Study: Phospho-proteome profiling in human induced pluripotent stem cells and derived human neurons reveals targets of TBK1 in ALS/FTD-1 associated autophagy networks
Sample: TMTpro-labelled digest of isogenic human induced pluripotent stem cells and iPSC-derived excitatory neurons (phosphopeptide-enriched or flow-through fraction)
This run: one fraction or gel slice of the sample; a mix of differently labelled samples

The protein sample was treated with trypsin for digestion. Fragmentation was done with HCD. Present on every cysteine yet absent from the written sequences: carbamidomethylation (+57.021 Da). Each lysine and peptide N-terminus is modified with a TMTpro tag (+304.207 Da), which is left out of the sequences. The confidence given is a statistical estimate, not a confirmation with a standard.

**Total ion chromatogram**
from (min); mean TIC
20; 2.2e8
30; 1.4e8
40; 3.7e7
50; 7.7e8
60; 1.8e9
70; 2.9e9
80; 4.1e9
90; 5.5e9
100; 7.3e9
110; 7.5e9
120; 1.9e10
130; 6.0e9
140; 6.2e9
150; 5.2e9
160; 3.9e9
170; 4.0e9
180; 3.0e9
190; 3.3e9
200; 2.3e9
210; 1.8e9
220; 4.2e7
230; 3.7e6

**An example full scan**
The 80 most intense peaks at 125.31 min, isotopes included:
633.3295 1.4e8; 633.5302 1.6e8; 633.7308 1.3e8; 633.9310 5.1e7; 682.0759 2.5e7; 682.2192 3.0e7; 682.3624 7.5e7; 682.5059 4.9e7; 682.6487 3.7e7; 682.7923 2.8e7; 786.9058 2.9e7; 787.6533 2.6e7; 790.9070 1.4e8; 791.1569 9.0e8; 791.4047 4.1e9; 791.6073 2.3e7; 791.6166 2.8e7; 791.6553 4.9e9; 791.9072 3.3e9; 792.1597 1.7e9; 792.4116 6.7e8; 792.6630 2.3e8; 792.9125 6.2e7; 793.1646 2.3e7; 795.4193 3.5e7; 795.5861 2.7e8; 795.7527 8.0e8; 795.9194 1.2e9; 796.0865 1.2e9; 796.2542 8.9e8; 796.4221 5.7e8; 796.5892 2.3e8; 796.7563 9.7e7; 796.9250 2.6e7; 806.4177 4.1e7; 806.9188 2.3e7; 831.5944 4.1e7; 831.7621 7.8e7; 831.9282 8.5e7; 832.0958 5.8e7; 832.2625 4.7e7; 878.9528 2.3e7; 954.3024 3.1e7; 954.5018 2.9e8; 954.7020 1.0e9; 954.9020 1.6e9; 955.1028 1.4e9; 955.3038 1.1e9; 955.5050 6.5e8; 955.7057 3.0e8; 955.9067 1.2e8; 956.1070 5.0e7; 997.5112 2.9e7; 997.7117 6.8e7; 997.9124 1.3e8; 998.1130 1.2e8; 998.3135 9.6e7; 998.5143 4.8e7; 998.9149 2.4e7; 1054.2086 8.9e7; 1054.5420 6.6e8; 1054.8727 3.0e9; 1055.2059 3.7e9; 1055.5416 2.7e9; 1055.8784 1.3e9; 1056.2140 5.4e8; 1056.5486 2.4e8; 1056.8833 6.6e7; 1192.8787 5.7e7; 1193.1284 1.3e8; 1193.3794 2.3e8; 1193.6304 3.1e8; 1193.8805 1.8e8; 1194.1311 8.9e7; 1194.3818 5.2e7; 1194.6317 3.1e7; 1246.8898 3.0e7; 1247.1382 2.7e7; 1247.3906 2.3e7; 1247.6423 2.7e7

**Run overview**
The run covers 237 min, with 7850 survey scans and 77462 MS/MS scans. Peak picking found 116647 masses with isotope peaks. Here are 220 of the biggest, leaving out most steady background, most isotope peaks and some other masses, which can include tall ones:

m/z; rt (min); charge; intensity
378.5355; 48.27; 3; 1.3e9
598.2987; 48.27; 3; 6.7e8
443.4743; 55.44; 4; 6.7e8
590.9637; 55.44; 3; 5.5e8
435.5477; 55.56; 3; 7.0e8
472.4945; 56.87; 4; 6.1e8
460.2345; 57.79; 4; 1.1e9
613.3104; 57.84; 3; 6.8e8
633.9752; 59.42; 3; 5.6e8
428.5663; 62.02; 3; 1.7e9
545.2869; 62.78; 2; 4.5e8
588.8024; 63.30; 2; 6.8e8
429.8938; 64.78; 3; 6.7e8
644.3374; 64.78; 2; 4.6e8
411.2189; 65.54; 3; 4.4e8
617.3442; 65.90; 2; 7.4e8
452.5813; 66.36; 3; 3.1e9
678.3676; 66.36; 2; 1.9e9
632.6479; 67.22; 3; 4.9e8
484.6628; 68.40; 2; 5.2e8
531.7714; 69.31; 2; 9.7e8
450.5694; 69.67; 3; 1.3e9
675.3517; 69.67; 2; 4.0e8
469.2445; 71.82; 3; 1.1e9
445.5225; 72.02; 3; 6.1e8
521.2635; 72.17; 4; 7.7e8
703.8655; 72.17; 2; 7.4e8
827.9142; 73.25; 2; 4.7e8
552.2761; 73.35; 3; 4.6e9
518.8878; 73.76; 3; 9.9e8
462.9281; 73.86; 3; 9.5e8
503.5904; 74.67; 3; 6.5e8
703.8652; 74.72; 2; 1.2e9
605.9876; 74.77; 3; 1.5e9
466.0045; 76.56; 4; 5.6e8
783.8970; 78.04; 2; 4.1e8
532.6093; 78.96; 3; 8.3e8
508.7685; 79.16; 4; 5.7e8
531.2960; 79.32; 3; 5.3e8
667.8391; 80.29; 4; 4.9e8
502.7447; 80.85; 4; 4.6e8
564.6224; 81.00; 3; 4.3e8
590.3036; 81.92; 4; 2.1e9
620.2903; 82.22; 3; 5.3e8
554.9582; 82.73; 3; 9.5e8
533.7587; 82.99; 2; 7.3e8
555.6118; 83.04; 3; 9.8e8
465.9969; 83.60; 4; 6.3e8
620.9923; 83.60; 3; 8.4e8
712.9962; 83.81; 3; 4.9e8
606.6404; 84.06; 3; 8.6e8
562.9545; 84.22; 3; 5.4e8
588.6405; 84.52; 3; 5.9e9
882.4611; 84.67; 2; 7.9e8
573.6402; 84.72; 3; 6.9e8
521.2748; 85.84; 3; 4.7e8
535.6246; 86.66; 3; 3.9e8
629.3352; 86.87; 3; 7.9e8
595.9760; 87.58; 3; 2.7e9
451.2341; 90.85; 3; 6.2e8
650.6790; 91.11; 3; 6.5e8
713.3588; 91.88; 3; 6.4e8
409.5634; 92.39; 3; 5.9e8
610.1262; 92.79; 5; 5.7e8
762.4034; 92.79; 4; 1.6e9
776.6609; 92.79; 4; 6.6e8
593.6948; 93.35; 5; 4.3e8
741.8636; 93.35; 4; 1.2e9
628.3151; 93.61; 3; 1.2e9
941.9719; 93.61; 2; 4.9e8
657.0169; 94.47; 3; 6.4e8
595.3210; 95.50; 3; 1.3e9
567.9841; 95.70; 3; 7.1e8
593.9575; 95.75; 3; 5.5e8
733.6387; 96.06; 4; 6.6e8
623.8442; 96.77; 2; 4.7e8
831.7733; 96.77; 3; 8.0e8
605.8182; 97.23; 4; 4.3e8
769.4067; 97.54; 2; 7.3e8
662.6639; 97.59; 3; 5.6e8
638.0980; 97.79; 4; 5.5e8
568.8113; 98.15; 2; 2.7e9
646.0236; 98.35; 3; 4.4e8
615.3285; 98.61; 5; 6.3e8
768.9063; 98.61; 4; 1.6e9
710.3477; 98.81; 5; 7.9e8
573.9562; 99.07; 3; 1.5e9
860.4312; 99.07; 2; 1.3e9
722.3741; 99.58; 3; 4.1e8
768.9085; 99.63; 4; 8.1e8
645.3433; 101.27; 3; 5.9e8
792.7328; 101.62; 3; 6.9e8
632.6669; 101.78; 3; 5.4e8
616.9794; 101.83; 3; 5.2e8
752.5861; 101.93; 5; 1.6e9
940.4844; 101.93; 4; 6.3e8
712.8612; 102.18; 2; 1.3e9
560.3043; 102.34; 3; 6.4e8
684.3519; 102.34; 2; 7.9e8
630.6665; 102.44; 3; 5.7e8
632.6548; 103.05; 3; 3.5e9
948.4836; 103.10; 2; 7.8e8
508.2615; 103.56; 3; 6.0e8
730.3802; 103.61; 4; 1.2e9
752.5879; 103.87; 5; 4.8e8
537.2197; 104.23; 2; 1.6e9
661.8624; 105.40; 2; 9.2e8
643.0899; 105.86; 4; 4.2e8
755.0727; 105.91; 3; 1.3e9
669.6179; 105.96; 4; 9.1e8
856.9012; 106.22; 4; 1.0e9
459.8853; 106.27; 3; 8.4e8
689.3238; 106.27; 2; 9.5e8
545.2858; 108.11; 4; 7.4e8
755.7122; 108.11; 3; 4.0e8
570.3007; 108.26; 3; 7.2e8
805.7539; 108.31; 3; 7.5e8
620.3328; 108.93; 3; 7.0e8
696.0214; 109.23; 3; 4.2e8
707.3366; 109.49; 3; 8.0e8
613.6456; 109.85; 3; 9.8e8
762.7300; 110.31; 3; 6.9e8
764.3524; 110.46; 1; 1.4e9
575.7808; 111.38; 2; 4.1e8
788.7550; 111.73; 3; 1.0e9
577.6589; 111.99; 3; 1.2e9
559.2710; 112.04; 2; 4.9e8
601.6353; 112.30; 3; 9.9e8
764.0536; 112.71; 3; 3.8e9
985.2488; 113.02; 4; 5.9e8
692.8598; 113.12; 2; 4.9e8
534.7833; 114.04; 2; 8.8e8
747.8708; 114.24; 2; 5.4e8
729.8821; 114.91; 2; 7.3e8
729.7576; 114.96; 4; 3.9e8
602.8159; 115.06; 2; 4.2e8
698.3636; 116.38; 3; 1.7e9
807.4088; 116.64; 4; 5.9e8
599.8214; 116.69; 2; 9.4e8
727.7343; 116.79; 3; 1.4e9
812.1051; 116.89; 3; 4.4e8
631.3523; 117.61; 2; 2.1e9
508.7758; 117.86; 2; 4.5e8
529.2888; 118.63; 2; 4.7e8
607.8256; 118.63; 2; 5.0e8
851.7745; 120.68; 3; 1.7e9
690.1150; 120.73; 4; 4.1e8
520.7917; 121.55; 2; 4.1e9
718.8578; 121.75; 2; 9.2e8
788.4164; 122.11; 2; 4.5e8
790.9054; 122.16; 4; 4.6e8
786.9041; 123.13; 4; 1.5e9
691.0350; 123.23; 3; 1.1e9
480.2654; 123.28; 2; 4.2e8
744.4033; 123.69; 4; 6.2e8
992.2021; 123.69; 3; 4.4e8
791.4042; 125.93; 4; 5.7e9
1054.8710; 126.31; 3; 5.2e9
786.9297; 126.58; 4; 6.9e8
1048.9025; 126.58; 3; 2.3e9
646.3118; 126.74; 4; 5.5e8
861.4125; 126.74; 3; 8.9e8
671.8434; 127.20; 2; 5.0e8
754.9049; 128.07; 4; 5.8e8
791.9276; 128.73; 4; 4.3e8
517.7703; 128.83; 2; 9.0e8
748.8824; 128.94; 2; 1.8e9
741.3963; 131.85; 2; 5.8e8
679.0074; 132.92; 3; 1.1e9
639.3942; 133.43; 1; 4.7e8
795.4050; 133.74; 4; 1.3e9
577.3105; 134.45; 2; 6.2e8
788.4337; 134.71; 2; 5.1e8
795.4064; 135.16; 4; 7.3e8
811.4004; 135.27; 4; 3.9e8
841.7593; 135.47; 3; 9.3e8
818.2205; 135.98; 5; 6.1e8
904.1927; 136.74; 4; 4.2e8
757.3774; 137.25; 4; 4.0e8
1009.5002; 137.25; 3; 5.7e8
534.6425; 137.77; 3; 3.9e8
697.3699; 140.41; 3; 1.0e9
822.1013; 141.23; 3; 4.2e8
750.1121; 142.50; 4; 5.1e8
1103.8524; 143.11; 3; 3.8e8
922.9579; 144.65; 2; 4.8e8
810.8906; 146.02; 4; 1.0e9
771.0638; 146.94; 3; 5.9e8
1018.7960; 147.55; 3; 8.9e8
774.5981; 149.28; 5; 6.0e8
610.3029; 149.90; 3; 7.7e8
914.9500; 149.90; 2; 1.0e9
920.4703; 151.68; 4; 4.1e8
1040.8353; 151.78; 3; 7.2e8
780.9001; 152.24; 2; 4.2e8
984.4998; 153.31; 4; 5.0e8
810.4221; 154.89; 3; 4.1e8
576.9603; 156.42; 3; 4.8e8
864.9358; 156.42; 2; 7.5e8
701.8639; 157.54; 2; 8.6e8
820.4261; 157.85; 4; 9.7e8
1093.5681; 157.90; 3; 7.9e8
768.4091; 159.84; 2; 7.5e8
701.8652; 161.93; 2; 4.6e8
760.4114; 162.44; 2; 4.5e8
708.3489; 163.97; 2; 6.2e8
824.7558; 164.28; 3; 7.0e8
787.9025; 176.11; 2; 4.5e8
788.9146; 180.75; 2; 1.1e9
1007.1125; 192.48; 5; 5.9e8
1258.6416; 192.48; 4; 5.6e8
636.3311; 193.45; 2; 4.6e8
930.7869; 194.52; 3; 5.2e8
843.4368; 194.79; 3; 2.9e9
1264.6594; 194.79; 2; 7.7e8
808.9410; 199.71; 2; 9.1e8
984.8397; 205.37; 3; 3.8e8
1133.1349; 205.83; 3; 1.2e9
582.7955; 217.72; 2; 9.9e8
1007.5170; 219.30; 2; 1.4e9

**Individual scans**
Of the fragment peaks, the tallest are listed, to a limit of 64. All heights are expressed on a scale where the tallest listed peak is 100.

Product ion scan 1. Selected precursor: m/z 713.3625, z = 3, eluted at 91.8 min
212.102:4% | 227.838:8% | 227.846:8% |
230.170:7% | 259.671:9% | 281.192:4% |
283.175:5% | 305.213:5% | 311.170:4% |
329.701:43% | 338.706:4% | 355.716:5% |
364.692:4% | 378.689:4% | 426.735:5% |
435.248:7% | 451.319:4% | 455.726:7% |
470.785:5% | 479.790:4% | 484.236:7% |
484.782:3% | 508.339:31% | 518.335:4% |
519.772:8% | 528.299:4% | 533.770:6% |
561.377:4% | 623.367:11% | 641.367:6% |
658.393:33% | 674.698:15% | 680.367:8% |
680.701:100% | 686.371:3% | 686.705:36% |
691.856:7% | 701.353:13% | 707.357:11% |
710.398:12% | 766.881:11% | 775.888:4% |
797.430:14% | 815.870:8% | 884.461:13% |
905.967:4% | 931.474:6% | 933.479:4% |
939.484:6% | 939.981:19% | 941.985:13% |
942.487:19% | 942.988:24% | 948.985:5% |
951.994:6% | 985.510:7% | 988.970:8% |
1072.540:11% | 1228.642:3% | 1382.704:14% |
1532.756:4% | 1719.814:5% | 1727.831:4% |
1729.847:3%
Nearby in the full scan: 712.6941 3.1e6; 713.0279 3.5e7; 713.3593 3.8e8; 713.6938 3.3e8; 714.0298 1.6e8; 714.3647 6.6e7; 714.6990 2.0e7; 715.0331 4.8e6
Candidate peptides: {"GRAS(ph)PGGVSTSSSDGK": 0.99}
Fragment ions:
prec-H3PO4+++ 680.701
b4-H3PO4++ 329.701
b4-H3PO4 658.393
y2 508.339
y12 1382.704
y5 797.430
y6 884.461
y4 710.398
y8 1072.540
prec-H2O+++ 707.357
y3 623.367
b14-H3PO4++ 766.881
b2++ 259.671
b14++ 815.870
y7 985.510
y12++ 691.856
b7-H3PO4++ 435.248
b7++ 484.236
b6++ 455.726
b8++ 533.770
tag ion 305.213
b4++ 378.689
y1 451.319
b2 518.335
b14-H3PO4 1532.756
internal PGGV 311.170
b9-H3PO4++ 528.299
internal PGG 212.102
a3 561.377
b8-H3PO4++ 484.782

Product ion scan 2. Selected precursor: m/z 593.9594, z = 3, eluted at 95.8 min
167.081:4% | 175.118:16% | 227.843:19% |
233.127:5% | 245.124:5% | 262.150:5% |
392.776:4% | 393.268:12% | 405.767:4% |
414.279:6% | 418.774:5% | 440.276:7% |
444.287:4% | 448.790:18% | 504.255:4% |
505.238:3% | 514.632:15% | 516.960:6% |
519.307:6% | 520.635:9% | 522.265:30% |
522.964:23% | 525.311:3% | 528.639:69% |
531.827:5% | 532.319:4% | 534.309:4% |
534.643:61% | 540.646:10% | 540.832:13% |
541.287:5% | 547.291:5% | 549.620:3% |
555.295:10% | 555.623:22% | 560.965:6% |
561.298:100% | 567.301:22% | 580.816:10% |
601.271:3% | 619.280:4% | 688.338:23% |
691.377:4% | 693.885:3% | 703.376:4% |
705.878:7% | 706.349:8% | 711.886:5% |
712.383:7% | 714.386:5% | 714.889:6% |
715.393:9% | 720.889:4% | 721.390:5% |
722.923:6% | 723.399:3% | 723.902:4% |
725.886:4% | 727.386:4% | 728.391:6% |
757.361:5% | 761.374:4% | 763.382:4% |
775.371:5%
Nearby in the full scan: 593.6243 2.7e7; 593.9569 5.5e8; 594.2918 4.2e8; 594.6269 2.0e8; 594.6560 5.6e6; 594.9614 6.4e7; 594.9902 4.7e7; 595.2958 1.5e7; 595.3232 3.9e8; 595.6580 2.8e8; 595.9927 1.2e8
Candidate peptides: {"RLPRS(ph)PS(ph)PYSR": 0.99}
Fragment ions:
prec-H3PO4+++ 561.298
y4 522.265
y6-H3PO4 688.338
b5-H3PO4++ 448.790
y1 175.118
b7-H3PO4++ 580.816
b4++ 414.279
y2-NH3 245.124
y2 262.150
y4-H2O 504.255
b4-NH3++ 405.767
y4-NH3 505.238

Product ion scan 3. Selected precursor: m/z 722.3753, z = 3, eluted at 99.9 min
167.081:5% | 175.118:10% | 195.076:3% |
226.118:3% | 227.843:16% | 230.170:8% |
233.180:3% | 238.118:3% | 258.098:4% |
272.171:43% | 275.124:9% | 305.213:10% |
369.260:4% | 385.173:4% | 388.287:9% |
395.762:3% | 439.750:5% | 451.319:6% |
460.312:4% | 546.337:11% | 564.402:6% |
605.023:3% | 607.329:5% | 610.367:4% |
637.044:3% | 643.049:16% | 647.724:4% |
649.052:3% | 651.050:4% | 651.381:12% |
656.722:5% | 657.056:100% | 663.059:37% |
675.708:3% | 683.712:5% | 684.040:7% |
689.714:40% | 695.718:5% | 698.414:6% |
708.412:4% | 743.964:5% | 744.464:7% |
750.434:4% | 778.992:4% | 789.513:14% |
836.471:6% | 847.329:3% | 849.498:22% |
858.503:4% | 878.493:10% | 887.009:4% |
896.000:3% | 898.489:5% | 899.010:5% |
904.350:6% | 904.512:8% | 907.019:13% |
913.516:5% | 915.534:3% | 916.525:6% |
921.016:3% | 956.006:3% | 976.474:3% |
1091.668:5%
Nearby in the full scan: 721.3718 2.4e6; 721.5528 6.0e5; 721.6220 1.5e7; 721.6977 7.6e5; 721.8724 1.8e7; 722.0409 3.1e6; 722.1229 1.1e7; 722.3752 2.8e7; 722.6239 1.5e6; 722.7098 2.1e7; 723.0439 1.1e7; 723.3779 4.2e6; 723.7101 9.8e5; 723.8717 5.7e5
Candidate peptides: {"KLS(ph)GDQPAART(ph)PR": 0.99}
Fragment ions:
y2 272.171
prec-H3PO4+++ 689.714
b5-H3PO4++ 546.337
tag ion 305.213
y8-H3PO4 878.493
y1 175.118
b5-H3PO4 1091.668
y8-H3PO4++ 439.750
b11-H3PO4++ 898.489
b6-H3PO4++ 610.367
y7-H3PO4 750.434
b1++ 369.260
b3-H3PO4++ 460.312
y8 976.474

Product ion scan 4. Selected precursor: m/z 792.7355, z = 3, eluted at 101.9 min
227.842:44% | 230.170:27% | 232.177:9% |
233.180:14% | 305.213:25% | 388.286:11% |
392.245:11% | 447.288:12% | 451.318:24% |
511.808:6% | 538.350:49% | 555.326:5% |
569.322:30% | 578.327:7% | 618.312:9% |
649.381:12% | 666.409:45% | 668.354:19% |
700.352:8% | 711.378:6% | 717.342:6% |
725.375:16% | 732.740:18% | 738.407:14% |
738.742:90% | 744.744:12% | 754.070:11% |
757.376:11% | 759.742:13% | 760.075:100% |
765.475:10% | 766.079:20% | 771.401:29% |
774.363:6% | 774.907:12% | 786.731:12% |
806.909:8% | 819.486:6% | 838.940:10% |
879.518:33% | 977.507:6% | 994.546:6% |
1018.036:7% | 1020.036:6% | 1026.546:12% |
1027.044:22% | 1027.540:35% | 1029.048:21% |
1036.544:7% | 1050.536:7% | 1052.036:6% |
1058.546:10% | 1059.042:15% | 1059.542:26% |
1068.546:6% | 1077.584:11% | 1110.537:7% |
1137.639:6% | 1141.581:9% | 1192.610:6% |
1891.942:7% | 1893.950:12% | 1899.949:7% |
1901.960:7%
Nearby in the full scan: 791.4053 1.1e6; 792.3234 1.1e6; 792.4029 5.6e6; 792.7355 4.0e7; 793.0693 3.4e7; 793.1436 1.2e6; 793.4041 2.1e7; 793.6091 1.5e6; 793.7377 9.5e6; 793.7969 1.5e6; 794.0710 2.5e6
Candidate peptides: {"SKS(ph)EDM(ox)DNVQSK": 0.95, "S(ph)KSEDM(ox)DNVQSK": 0.05}
Fragment ions for the leading candidate:
prec-H3PO4+++ 760.075
y2 538.350
y3 666.409
y5 879.518
b5-H3PO4++ 569.322
prec-CH4SO+++ 771.401
tag ion 305.213
y1 451.318
prec-H2O+++ 786.731
b3-H3PO4++ 447.288
y3-NH3 649.381
y7-CH4SO 1077.584
b1 392.245
b8-H3PO4++ 757.376
y4 765.475
b5++ 618.312
y7 1141.581
b9-H3PO4++ 806.909
b7-H3PO4++ 700.352
y6 994.546
b5-H3PO4 1137.639
b4-H3PO4++ 511.808
y8-CH4SO 1192.610

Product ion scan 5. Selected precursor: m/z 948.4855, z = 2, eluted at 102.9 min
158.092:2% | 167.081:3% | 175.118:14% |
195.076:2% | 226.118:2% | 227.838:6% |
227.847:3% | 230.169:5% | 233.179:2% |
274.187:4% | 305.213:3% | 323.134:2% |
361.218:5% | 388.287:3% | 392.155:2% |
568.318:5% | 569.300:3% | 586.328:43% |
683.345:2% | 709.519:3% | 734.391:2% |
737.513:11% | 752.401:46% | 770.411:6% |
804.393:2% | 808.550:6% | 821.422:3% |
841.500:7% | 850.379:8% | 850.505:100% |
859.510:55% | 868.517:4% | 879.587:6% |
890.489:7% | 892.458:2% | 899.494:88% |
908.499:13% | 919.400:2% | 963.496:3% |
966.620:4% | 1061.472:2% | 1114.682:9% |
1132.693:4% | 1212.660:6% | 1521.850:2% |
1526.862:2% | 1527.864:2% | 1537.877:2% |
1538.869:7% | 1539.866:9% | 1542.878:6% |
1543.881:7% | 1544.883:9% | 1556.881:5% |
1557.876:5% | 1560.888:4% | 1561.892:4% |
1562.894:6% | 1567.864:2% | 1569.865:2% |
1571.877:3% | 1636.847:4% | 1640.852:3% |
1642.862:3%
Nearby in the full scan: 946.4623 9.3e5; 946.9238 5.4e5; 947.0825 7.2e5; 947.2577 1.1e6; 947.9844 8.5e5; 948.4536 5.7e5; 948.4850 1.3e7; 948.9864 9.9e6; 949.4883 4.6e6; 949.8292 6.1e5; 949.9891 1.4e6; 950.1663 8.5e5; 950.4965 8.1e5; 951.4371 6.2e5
Candidate peptides: {"KAAS(ph)PS(ph)PQSVR": 0.99}
Fragment ions:
prec-H3PO4++ 899.494
y7-H3PO4 752.401
y5 586.328
y1 175.118
b1 737.513
y7 850.379
b2 808.550
b6-H3PO4 1212.660
b3 879.587
y3 361.218
y5-H2O 568.318
y2 274.187
y5-NH3 569.300
tag ion 305.213
a1 709.519
internal PQ 226.118
y10-H3PO4 1061.472
y8-H3PO4 919.400
y1-NH3 158.092

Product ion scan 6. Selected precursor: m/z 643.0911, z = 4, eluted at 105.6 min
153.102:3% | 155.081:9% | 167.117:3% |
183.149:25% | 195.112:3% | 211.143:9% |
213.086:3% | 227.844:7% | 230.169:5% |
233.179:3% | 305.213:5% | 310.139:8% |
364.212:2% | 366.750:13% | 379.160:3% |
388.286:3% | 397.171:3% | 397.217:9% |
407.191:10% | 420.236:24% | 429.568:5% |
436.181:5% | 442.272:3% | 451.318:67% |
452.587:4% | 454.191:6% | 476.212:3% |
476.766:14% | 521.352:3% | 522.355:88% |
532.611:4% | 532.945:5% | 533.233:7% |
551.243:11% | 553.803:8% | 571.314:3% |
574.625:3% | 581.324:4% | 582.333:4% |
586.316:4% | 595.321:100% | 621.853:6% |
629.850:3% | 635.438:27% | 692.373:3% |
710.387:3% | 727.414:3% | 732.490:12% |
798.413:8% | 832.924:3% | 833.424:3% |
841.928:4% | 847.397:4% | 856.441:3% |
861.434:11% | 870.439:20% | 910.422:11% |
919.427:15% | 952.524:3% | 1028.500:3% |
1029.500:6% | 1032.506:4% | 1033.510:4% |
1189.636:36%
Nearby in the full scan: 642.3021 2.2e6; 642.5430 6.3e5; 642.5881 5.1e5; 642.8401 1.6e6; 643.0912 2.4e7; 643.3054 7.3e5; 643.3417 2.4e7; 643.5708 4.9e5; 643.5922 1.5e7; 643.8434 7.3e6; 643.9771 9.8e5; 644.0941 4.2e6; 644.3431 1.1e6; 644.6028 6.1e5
Candidate peptides: {"HERPAGPGT(ph)PPPDSGPLAK": 0.99}
Fragment ions:
b9-H3PO4++ 595.321
y2 522.355
y1 451.318
b9-H3PO4 1189.636
y3 635.438
internal PL-CO 183.149
b15-H3PO4++ 870.439
b15++ 919.427
b6++ 476.766
y4++ 366.750
y4 732.490
internal PPPDSG 551.243
b15-H2O++ 910.422
internal PPPD 407.191
internal GP 155.081
internal PL 211.143
internal PPD 310.139
b13-H3PO4++ 798.413
b8++ 553.803
internal PPDSG 454.191
tag ion 305.213
b13++ 847.397
b14-H3PO4++ 841.928
b11-H3PO4++ 692.373
b3 727.414
b3-NH3 710.387
internal PD 213.086
b1 442.272
b2 571.314
internal PP 195.112
b6 952.524
internal PPDS 397.171
internal PP-CO 167.117
b3++ 364.212

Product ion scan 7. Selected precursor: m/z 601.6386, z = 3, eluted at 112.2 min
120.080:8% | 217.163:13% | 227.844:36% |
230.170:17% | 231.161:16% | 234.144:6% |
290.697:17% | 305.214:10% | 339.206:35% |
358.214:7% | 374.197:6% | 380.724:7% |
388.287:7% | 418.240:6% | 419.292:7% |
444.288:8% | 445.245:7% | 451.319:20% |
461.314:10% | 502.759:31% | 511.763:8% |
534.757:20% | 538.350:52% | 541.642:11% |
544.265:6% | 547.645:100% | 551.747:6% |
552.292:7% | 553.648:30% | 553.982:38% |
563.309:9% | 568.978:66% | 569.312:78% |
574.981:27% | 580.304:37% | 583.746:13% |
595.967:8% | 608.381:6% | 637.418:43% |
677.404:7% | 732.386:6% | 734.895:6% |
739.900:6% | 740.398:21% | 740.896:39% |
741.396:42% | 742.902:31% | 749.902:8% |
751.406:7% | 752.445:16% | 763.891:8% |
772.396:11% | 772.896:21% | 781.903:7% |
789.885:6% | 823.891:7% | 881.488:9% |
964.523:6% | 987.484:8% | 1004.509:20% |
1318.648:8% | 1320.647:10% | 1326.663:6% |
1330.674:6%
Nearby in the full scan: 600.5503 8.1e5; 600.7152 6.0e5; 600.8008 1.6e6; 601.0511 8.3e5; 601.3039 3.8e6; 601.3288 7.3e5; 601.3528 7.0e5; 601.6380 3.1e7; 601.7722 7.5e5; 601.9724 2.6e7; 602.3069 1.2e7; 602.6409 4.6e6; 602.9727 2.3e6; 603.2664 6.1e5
Candidate peptides: {"RFS(ph)M(ox)EDVSK": 0.99}
Fragment ions:
prec-H3PO4+++ iso1 569.312
prec-H3PO4+++ 568.978
y2 538.350
y3 637.418
prec-CH4SO+++ 580.304
b3-H3PO4++ 339.206
y1 451.319
b6-H3PO4++ 534.757
y4 752.445
b1++ 231.161
b6++ 583.746
tag ion 305.214
b1 461.314
y5 881.488
imm F 120.080
b3-H3PO4 677.404
y6-CH4SO 964.523
b2 608.381

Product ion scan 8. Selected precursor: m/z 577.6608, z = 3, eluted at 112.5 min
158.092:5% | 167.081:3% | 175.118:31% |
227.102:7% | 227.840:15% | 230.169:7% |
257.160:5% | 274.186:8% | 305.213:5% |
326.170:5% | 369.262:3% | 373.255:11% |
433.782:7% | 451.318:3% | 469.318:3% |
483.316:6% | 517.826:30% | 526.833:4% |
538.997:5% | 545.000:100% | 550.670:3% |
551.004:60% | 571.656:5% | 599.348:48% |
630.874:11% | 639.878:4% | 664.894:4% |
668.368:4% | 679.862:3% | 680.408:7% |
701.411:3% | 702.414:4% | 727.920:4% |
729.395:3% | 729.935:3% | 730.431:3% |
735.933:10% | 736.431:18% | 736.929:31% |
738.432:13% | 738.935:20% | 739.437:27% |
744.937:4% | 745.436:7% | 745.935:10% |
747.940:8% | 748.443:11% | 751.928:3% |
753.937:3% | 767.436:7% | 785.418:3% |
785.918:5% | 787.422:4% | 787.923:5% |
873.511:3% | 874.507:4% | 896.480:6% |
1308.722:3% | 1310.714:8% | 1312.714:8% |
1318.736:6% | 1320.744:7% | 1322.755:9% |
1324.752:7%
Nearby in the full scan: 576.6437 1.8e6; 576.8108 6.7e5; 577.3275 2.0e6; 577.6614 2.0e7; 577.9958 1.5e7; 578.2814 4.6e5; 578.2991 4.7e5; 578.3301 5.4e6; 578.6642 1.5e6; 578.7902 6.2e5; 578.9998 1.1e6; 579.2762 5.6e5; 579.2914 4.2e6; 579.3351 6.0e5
Candidate peptides: {"KEVS(ph)PEVVR": 0.99}
Fragment ions:
prec-H3PO4+++ 545.000
y5 599.348
y1 175.118
b4-H3PO4++ 517.826
y3 373.255
b6-H3PO4++ 630.874
y2 274.186
b2++ 433.782
b7-H3PO4++ 680.408
internal PE 227.102
y7-H3PO4 767.436
b3++ 483.316
y8-H3PO4 896.480
internal PEV 326.170
y2-NH3 257.160
tag ion 305.213
prec-H2O+++ 571.656
y1-NH3 158.092
y6-H3PO4 668.368
b6++ 679.862
b8-H3PO4++ iso1 730.431
b1++ 369.262
b7++ 729.395
b8-H3PO4++ 729.935

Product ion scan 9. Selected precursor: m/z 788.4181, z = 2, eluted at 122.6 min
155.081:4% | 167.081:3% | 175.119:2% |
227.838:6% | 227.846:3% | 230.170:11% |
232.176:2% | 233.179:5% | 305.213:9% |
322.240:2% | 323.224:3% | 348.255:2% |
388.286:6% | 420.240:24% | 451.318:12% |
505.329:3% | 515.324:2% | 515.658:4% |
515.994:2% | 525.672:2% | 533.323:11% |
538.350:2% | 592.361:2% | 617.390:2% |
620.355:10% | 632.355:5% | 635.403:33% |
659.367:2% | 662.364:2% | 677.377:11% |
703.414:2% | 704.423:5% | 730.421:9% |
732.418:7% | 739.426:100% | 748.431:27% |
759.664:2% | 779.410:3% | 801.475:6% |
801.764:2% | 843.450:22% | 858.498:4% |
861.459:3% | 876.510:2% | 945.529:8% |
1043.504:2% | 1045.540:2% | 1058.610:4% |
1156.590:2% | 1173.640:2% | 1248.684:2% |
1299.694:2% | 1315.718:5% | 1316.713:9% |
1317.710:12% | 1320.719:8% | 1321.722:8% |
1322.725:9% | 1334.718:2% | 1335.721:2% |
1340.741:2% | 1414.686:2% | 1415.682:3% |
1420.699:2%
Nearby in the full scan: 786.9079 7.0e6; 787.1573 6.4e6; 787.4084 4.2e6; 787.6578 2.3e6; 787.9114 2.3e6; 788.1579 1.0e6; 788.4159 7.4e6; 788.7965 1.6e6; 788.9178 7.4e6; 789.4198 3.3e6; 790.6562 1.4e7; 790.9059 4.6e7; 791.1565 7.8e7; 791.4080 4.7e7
Candidate peptides: {"DISGPS(ph)PSK": 0.99}
Fragment ions:
prec-H3PO4++ 739.426
y3 635.403
b1 420.240
b6-H3PO4 843.450
y1 451.318
b4 677.377
b2 533.323
b3 620.355
tag ion 305.213
y7-H3PO4 945.529
y5-H3PO4 801.475
y4-H3PO4 704.423
y6-H3PO4 858.498
y8-H3PO4 1058.610
internal GP 155.081
prec-H2O++ 779.410
a2 505.329
b4-H2O 659.367
y2 538.350
y7 1043.504
y3-H2O 617.390
a3 592.361
y8 1156.590

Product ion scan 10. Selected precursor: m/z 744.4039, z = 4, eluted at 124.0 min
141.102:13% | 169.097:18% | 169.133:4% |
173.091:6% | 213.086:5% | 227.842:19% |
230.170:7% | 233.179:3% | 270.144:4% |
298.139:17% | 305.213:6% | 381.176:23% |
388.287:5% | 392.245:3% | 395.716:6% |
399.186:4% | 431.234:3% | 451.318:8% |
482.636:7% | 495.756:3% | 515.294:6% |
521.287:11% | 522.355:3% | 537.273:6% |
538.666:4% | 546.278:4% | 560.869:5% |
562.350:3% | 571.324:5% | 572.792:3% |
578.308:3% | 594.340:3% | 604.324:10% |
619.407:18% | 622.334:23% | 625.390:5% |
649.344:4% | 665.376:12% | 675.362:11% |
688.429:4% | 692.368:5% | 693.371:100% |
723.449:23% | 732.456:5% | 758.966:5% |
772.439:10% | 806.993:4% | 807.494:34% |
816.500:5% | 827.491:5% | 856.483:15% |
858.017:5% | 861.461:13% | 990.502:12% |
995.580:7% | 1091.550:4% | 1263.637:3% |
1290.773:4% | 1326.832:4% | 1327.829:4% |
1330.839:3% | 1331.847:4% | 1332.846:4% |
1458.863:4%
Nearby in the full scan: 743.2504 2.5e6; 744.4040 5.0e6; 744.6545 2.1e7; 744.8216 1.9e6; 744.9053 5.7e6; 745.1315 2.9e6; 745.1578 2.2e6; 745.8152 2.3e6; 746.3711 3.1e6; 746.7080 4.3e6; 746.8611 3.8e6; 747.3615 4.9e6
Candidate peptides: {"SETAPAETATPAPVEKS(ph)PAK": 0.99}
Fragment ions:
b4 693.371
y10-H3PO4++ 807.494
y8-H3PO4++ 723.449
b3 622.334
internal AP 169.097
y3 619.407
internal PAE 298.139
y10++ 856.483
internal AP-CO 141.102
b6 861.461
y6-H2O++ 665.376
b7 990.502
b2 521.287
b4-H2O 675.362
y8++ 772.439
b3-H2O 604.324
y1 451.318
y8+++ 515.294
internal TA 173.091
tag ion 305.213
y11-H3PO4++ 858.017
y9-H3PO4++ 758.966
y10+++ 571.324
y5-H3PO4++ 560.869
y6-H3PO4++ 625.390
internal ETAP 399.186
y4-H3PO4 688.429
b8 1091.550
internal TAP 270.144
b10 1263.637
b1 392.245
a3 594.340
y2 522.355
internal EK 562.350

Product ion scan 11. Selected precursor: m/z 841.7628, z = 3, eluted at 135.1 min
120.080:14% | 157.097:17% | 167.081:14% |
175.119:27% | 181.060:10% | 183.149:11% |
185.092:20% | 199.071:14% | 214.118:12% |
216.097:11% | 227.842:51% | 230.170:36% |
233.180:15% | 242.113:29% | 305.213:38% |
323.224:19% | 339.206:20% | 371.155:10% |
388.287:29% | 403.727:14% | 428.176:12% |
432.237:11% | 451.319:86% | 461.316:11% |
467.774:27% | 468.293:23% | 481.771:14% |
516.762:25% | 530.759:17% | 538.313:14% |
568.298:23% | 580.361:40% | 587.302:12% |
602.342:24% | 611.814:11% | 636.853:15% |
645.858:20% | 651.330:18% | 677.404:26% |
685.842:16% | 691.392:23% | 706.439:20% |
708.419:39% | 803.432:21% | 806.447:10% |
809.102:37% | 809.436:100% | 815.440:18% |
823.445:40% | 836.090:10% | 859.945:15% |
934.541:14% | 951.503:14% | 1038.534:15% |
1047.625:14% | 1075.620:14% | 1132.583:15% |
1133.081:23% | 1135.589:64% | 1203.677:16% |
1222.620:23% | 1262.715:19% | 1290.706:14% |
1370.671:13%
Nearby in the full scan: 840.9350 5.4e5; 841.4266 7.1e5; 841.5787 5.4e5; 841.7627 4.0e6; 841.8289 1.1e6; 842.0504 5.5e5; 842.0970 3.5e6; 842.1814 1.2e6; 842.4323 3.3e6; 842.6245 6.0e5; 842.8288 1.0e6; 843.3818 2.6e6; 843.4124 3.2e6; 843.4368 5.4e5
Candidate peptides: {"RFS(ph)EGVLQSPSQDQEK": 0.99}
Fragment ions:
prec-H3PO4+++ iso1 809.436
y1 451.319
y7 1135.589
y4 823.445
y2 580.361
y3 708.419
tag ion 305.213
prec-H3PO4+++ 809.102
b3-H3PO4 677.404
b8-H3PO4++ 602.342
y8 1222.620
y3-NH3 691.392
y7++ 568.298
b9-H3PO4++ 645.858
b3-H3PO4++ 339.206
internal SP 185.092
b8++ 651.330
internal GV 157.097
b6++ 530.759
b9-H2O++ 685.842
b8-H3PO4 1203.677
y6 1038.534
b7-H3PO4++ 538.313
internal SP-H2O 167.081
b6-H3PO4++ 481.771
b9-H3PO4 1290.706
imm F 120.080
y5 951.503
b4-H3PO4++ 403.727
b7-H3PO4 1075.620
b9-H2O 1370.671
internal PSQD 428.176
b7++ 587.302
internal QS 216.097
b5-H3PO4++ 432.237
y8++ 611.814
b1 461.316
prec-NH3+++ 836.090
b4-H3PO4 806.447

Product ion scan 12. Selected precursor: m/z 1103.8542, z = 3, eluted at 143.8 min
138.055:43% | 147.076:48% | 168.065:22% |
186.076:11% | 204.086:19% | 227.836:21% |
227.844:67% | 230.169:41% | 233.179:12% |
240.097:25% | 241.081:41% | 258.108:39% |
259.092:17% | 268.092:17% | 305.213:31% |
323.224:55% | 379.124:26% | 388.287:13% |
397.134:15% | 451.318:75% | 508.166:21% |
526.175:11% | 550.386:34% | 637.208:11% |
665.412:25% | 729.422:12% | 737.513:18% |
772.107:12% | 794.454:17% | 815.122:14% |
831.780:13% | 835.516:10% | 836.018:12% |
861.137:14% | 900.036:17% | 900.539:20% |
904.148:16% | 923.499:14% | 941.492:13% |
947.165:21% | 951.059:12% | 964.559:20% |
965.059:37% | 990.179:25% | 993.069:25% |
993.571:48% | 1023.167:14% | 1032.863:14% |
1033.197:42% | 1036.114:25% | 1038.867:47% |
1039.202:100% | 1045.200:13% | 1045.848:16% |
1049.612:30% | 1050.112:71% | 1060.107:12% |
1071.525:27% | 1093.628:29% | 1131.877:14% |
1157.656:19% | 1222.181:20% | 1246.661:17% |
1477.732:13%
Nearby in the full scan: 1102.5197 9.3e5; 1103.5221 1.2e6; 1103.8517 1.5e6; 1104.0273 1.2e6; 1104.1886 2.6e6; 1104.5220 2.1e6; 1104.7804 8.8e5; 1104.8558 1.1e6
Candidate peptides: {"KLEKEEEEGISQES(ph)S(ph)EEEQ": 0.40, "KLEKEEEEGIS(ph)QESS(ph)EEEQ": 0.25, "KLEKEEEEGIS(ph)QES(ph)SEEEQ": 0.20}
Fragment ions for the leading candidate:
b10++ iso1 1050.112
b9++ iso1 993.571
y1 147.076
y2-H2O 258.108
b8++ iso1 965.059
tag ion 305.213
b10++ 1049.612
b9++ 993.069
b7++ iso1 900.539
b8++ 964.559
b1 737.513
y2-NH3 259.092
b7++ 900.036
b6++ iso1 836.018
b6++ 835.516

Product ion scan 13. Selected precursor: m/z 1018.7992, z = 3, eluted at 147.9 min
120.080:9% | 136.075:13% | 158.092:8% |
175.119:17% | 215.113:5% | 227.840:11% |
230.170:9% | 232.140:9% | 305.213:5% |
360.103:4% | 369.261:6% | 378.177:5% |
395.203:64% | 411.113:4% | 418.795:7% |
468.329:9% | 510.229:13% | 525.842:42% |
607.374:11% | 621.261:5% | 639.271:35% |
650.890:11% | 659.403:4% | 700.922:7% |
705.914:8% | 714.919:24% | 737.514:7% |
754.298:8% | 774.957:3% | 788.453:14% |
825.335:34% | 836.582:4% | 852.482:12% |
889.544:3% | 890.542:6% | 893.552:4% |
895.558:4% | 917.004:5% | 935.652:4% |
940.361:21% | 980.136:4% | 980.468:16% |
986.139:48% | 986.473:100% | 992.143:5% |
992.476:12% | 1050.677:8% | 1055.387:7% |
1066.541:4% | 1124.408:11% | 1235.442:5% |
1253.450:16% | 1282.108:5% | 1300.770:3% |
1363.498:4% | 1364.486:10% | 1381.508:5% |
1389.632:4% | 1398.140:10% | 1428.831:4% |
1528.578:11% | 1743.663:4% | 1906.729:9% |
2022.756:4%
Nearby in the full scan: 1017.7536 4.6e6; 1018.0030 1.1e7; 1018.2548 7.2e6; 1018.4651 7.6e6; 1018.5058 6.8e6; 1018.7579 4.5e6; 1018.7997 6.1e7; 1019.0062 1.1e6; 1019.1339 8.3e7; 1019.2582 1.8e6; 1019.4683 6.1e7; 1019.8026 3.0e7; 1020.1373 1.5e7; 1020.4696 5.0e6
Candidate peptides: {"KVVDYSQFQES(ph)DDADEDYGR": 0.99}
Fragment ions:
prec-H3PO4+++ iso1 986.473
y3 395.203
prec-H3PO4+++ 986.139
b4++ 525.842
y5 639.271
y7 825.335
b7++ 714.919
y8 940.361
y1 175.119
y11-H3PO4 1253.450
b8++ 788.453
imm Y 136.075
y4 510.229
b9++ 852.482
y10-H3PO4 1124.408
b5++ 607.374
y13-H3PO4 1528.578
b6++ 650.890
imm F 120.080
b3++ 468.329
y16-H3PO4 1906.729
y2 232.140
y1-NH3 158.092
y6 754.298
b4 1050.677
b7-H2O++ 705.914
b1 737.514
y9 1055.387
b2++ 418.795
b1++ 369.261
y2-NH3 215.113
y3-NH3 378.177
tag ion 305.213
y12-H3PO4 1381.508
b10++ 917.004
y5-H2O 621.261
b7 1428.831
b3 935.652
y15-H3PO4 1743.663
internal DED 360.103
b2 836.582
b13-H3PO4++ 1066.541
b6 1300.770

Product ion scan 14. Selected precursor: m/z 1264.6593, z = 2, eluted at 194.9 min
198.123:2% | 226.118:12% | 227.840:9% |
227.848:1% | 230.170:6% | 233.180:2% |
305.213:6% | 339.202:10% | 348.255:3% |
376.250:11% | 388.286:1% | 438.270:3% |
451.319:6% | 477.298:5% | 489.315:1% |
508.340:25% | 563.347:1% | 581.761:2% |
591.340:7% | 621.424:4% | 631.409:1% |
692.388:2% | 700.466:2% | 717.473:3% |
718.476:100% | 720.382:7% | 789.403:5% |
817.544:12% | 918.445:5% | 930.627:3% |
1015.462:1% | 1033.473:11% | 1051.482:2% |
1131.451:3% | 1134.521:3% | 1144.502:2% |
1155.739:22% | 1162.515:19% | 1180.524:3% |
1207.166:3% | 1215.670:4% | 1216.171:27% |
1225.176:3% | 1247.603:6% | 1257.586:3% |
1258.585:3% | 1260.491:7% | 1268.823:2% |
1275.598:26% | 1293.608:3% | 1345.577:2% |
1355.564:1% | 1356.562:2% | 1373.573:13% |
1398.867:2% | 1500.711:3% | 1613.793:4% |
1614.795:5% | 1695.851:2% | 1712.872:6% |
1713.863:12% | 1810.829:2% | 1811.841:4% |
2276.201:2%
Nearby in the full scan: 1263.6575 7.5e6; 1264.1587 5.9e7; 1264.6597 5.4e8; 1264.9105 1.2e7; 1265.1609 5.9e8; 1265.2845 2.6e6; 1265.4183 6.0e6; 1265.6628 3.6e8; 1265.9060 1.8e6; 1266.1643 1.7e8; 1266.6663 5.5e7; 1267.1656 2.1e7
Candidate peptides: {"ATNES(ph)EDEIPQLVPIGK": 0.99}
Fragment ions:
y4 718.476
b9-H3PO4 1275.598
y2 508.340
y8 1155.739
b8-H3PO4 1162.515
b9 1373.573
internal PQ 226.118
b13-H3PO4 iso1 1713.863
y5 817.544
b7-H3PO4 1033.473
b1 376.250
internal IPQ 339.202
b4 720.382
b8 1260.491
b3 591.340
y1 451.319
b13-H3PO4 1712.872
tag ion 305.213
b5-H3PO4 789.403
b2 477.298
b12-H3PO4 iso1 1614.795
b6-H3PO4 918.445
b12-H3PO4 1613.793
y3 621.424
prec-H3PO4++ 1215.670
b13 iso1 1811.841
internal PQLV 438.270
y6 930.627
b7 1131.451
a1 348.255
b11-H3PO4 1500.711
a9 1345.577
y4-H2O 700.466
b13 1810.829
b9-H2O iso1 1356.562
a4 692.388
internal PQ-CO 198.123
y9 1268.823
b9-H2O 1355.564
a3 563.347

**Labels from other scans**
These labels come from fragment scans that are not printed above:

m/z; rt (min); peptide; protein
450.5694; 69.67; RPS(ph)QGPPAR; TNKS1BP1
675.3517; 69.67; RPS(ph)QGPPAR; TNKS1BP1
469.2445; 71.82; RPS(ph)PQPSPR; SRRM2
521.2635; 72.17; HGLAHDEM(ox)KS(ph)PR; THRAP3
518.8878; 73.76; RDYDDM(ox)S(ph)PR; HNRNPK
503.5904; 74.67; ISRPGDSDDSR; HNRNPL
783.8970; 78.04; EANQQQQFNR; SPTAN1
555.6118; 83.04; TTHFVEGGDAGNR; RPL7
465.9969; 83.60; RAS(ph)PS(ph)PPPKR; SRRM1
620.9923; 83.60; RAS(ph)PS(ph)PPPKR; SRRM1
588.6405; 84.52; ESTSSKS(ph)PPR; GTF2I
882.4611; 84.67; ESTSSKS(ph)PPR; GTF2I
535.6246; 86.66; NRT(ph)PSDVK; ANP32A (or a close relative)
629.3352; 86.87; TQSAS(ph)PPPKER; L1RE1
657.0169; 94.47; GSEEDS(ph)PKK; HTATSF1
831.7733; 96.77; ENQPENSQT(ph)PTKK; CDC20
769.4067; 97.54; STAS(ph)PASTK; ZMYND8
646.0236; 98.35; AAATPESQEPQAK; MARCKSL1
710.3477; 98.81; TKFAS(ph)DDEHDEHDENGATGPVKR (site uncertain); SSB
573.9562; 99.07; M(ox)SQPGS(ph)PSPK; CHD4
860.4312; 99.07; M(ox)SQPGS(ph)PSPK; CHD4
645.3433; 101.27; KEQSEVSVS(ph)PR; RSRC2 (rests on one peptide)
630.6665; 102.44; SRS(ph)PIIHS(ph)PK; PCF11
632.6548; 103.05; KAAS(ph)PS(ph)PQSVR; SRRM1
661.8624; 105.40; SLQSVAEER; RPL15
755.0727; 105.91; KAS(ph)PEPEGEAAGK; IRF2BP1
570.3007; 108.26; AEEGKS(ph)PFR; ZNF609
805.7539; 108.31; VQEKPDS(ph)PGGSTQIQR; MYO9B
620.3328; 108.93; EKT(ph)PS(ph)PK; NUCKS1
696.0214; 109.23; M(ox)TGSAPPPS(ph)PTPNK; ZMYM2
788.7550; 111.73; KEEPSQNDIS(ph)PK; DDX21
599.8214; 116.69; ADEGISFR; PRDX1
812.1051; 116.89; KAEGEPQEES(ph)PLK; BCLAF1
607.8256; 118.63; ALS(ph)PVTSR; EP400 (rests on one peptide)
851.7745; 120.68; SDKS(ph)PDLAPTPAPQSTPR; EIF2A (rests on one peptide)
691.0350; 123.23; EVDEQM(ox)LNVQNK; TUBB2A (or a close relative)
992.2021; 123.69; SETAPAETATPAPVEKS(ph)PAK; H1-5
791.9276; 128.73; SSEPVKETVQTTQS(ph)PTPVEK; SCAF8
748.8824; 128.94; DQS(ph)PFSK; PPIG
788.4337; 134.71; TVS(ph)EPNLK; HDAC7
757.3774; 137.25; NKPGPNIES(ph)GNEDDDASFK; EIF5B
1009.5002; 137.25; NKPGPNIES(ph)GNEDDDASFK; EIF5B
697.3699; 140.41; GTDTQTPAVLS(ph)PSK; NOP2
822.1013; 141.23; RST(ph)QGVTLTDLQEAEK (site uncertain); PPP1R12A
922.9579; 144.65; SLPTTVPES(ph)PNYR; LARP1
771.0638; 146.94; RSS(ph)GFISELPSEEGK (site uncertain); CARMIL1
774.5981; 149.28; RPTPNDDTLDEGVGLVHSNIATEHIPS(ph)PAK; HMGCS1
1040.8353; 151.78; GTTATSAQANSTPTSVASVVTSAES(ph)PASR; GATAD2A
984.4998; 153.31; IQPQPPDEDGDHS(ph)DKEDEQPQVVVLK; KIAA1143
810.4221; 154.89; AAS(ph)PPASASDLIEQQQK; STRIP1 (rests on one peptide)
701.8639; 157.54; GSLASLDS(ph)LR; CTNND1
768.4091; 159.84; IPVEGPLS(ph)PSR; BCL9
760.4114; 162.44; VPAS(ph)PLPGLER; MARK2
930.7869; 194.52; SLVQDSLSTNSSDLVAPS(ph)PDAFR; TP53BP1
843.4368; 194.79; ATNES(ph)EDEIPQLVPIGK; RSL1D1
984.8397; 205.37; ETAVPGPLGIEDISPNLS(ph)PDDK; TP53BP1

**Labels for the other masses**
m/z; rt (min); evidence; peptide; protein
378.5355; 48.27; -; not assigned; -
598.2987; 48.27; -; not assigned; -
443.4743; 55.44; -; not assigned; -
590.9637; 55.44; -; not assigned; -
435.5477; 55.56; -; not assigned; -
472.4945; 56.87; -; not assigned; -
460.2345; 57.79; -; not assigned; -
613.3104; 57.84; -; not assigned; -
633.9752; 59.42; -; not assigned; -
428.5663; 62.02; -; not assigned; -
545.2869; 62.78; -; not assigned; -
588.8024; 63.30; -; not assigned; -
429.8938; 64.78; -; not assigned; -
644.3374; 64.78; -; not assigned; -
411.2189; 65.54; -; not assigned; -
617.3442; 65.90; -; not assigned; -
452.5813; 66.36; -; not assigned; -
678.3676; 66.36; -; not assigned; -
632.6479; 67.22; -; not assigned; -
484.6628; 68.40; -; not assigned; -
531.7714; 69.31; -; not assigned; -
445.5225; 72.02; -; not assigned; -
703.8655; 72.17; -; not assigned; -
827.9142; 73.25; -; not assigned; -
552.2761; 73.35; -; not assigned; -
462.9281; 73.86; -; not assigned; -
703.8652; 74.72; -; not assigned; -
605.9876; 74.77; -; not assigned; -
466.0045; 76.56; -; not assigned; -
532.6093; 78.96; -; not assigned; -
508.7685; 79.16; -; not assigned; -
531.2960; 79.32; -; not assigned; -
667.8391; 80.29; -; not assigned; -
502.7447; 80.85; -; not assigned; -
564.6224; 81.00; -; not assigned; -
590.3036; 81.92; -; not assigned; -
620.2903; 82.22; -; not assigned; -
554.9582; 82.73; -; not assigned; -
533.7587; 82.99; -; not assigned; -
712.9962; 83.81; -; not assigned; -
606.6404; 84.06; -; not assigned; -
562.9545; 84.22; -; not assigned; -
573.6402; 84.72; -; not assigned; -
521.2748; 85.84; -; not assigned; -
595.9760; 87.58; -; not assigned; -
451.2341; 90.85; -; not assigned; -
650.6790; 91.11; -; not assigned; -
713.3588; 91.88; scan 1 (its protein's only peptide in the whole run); GRAS(ph)PGGVSTSSSDGK; ATN1 (rests on one peptide)
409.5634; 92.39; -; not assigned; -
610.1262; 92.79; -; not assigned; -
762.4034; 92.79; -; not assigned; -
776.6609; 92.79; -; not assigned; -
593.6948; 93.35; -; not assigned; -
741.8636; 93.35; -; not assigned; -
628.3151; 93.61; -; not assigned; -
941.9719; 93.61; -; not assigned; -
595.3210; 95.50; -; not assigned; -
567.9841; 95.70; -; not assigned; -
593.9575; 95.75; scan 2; RLPRS(ph)PS(ph)PYSR; CDK13
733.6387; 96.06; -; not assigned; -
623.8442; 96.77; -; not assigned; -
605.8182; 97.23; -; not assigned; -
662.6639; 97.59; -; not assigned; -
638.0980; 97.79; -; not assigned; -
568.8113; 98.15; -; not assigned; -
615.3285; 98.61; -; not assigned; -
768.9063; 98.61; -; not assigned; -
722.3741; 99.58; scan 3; KLS(ph)GDQPAART(ph)PR; TCOF1
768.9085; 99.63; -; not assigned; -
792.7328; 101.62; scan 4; SKS(ph)EDM(ox)DNVQSK (site uncertain); ATF7IP
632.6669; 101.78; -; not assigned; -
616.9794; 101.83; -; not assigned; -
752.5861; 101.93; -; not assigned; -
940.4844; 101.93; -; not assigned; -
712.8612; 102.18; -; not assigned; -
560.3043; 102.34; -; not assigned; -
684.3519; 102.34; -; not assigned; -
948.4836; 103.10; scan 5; KAAS(ph)PS(ph)PQSVR; SRRM1
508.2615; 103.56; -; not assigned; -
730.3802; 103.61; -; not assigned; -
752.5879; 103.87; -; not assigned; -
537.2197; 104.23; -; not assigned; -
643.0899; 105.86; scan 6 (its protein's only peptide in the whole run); HERPAGPGT(ph)PPPDSGPLAK; EIF2AK4 (rests on one peptide)
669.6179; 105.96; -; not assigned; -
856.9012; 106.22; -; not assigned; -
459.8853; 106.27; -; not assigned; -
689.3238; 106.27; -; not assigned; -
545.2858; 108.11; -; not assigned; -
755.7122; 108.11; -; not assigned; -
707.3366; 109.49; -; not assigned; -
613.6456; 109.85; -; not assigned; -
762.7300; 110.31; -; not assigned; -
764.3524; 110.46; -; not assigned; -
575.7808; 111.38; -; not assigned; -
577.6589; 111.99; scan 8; KEVS(ph)PEVVR; ZC3H13
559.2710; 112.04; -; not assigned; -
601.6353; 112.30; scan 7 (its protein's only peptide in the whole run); RFS(ph)M(ox)EDVSK; CDK18 (rests on one peptide)
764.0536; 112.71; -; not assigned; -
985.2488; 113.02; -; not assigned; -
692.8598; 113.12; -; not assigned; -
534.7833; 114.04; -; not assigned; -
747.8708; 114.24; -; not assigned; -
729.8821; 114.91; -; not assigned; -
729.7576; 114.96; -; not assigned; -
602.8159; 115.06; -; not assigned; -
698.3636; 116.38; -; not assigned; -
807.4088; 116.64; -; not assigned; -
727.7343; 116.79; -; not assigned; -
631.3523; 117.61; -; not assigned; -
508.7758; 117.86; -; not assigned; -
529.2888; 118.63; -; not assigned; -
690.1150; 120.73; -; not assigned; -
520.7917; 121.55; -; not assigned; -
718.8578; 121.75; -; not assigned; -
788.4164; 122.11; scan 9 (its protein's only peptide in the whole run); DISGPS(ph)PSK; APIP (rests on one peptide)
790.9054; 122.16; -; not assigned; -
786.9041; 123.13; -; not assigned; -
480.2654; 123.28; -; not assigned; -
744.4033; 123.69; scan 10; SETAPAETATPAPVEKS(ph)PAK; H1-5
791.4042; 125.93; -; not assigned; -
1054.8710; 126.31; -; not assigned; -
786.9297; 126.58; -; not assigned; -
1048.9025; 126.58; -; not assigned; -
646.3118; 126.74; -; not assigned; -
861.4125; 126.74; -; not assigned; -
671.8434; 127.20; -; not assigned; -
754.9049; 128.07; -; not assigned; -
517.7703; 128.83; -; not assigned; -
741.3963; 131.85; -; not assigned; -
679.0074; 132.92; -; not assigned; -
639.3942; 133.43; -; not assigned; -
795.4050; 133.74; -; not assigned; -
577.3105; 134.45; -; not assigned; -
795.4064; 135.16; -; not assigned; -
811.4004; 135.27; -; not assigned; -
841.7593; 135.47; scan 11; RFS(ph)EGVLQSPSQDQEK; TNKS1BP1
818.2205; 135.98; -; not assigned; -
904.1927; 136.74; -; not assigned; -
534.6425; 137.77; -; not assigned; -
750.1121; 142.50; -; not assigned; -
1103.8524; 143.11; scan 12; KLEKEEEEGISQES(ph)S(ph)EEEQ (site uncertain); HMGA1
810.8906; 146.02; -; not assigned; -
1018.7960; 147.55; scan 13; KVVDYSQFQES(ph)DDADEDYGR; NUCKS1
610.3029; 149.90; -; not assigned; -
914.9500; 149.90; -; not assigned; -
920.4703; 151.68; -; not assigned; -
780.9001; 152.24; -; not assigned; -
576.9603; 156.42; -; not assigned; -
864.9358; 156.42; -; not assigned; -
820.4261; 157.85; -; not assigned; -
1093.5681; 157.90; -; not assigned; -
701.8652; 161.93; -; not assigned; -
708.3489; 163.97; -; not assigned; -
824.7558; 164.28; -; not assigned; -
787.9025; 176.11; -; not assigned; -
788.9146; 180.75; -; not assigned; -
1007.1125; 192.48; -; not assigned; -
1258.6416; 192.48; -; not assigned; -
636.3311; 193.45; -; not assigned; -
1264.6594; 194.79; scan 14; ATNES(ph)EDEIPQLVPIGK; RSL1D1
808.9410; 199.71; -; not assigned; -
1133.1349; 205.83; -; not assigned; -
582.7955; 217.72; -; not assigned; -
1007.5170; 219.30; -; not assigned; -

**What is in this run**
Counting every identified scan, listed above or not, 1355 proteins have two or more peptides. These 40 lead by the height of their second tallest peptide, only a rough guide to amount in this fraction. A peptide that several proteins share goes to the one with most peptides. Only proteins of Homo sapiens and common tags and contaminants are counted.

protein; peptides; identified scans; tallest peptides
182 kDa tankyrase-1-binding protein (TNKS1BP1, Q9C0C2); 13; 33; 1.3e9 9.3e8 1.3e7
Nuclear ubiquitous casein and cyclin-dependent kinase substrate 1 (NUCKS1, Q9H1E3); 10; 47; 8.9e8 7.0e8 3.2e8
Serine/arginine repetitive matrix protein 1 (SRRM1, Q8IYB3); 42; 154; 3.5e9 6.3e8 1.4e8
TP53-binding protein 1 (TP53BP1, Q12888); 21; 84; 5.2e8 3.8e8 2.3e8
Serine/arginine repetitive matrix protein 2 (SRRM2, Q9UQ35); 56; 153; 1.1e9 3.7e8 3.5e8
Lupus La protein (SSB, P05455); 4; 11; 7.9e8 2.8e8 8.0e6
Chromodomain-helicase-DNA-binding protein 4 (CHD4, Q14839); 6; 23; 1.5e9 2.1e8 8.6e7
DNA replication licensing factor MCM2 (MCM2, P49736); 7; 19; 7.7e8 2.1e8 4.5e7
LINE-1 type transposase domain-containing protein 1 (L1TD1, Q5T7N2); 12; 26; 3.4e8 2.0e8 2.3e7
Peptidyl-prolyl cis-trans isomerase G (PPIG, Q13427); 8; 26; 1.8e9 2.0e8 9.1e7
Eukaryotic translation initiation factor 4 gamma 1 (EIF4G1, Q04637); 9; 17; 2.0e8 2.0e8 1.0e8
Cell division cycle protein 20 homolog (CDC20, Q12834); 3; 17; 8.0e8 2.0e8 5.7e6
Actin, cytoplasmic 1 (ACTB, P60709); 8; 15; 9.6e8 1.9e8 1.0e8
Eukaryotic translation initiation factor 5B (EIF5B, O60841); 8; 32; 5.7e8 1.8e8 8.9e6
Transcription intermediary factor 1-beta (TRIM28, Q13263); 18; 64; 3.2e8 1.7e8 1.3e8
Nuclear autoantigenic sperm protein (NASP, P49321); 13; 21; 2.8e8 1.7e8 4.3e7
Protein LSM14 homolog A (LSM14A, Q8ND56); 7; 8; 2.3e8 1.7e8 3.2e7
Cofilin-1 (CFL1, P23528); 5; 10; 2.4e8 1.6e8 4.2e7
28S rRNA (cytosine(4447)-C(5))-methyltransferase (NOP2, P46087); 3; 17; 1.0e9 1.5e8 6.4e6
Myosin-10 (MYH10, P35580); 8; 12; 1.7e8 1.5e8 6.8e7
Histone deacetylase 7 (HDAC7, Q8WUI4); 3; 14; 5.1e8 1.4e8 2.4e6
LINE-1 retrotransposable element ORF1 protein (L1RE1, Q9UN81); 5; 18; 7.9e8 1.2e8 6.1e6
Nucleolar complex protein 2 homolog (NOC2L, Q9Y3T9); 3; 11; 5.4e8 1.2e8 4.6e5
CLIP-associating protein 2 (CLASP2, O75122); 4; 10; 1.1e9 1.2e8 7.5e6
Thyroid hormone receptor-associated protein 3 (THRAP3, Q9Y2W1); 11; 37; 7.7e8 1.1e8 5.7e7
Protein scribble homolog (SCRIB, Q14160); 7; 23; 1.7e8 1.1e8 8.4e7
Keratin, type II cytoskeletal 8 (KRT8, P05787); 11; 22; 1.6e8 1.1e8 2.4e7
SNW domain-containing protein 1 (SNW1, Q13573); 2; 19; 1.7e8 1.1e8
Serine/threonine-protein kinase PRP4 homolog (PRP4K, Q13523); 8; 17; 1.4e8 1.1e8 2.5e7
Protein phosphatase 1 regulatory subunit 12A (PPP1R12A, O14974); 8; 25; 4.2e8 1.0e8 5.2e7
SWI/SNF complex subunit SMARCC1 (SMARCC1, Q92922); 6; 17; 3.4e8 1.0e8 2.8e7
Activating transcription factor 7-interacting protein 1 (ATF7IP, Q6VMQ6); 7; 22; 6.9e8 9.8e7 6.6e7
Stress-70 protein, mitochondrial (HSPA9, P38646); 5; 8; 2.2e8 9.6e7 3.1e7
Chromatin remodeling regulator CECR2 (CECR2, Q9BXF3); 6; 15; 1.2e8 9.0e7 3.0e7
Chromobox protein homolog 3 (CBX3, Q13185); 4; 20; 3.4e8 8.9e7 6.8e7
Serine/arginine-rich splicing factor 11 (SRSF11, Q05519); 5; 9; 9.1e7 8.9e7 3.7e7
Ankyrin-2 (ANK2, Q01484); 6; 10; 9.8e7 8.7e7 1.4e7
AT-rich interactive domain-containing protein 1A (ARID1A, O14497); 7; 20; 1.2e8 8.6e7 2.6e7
Brain acid soluble protein 1 (BASP1, P80723); 3; 8; 1.7e8 8.6e7 1.9e6
Sal-like protein 4 (SALL4, Q9UJQ4); 4; 28; 1.0e8 8.5e7 1.3e6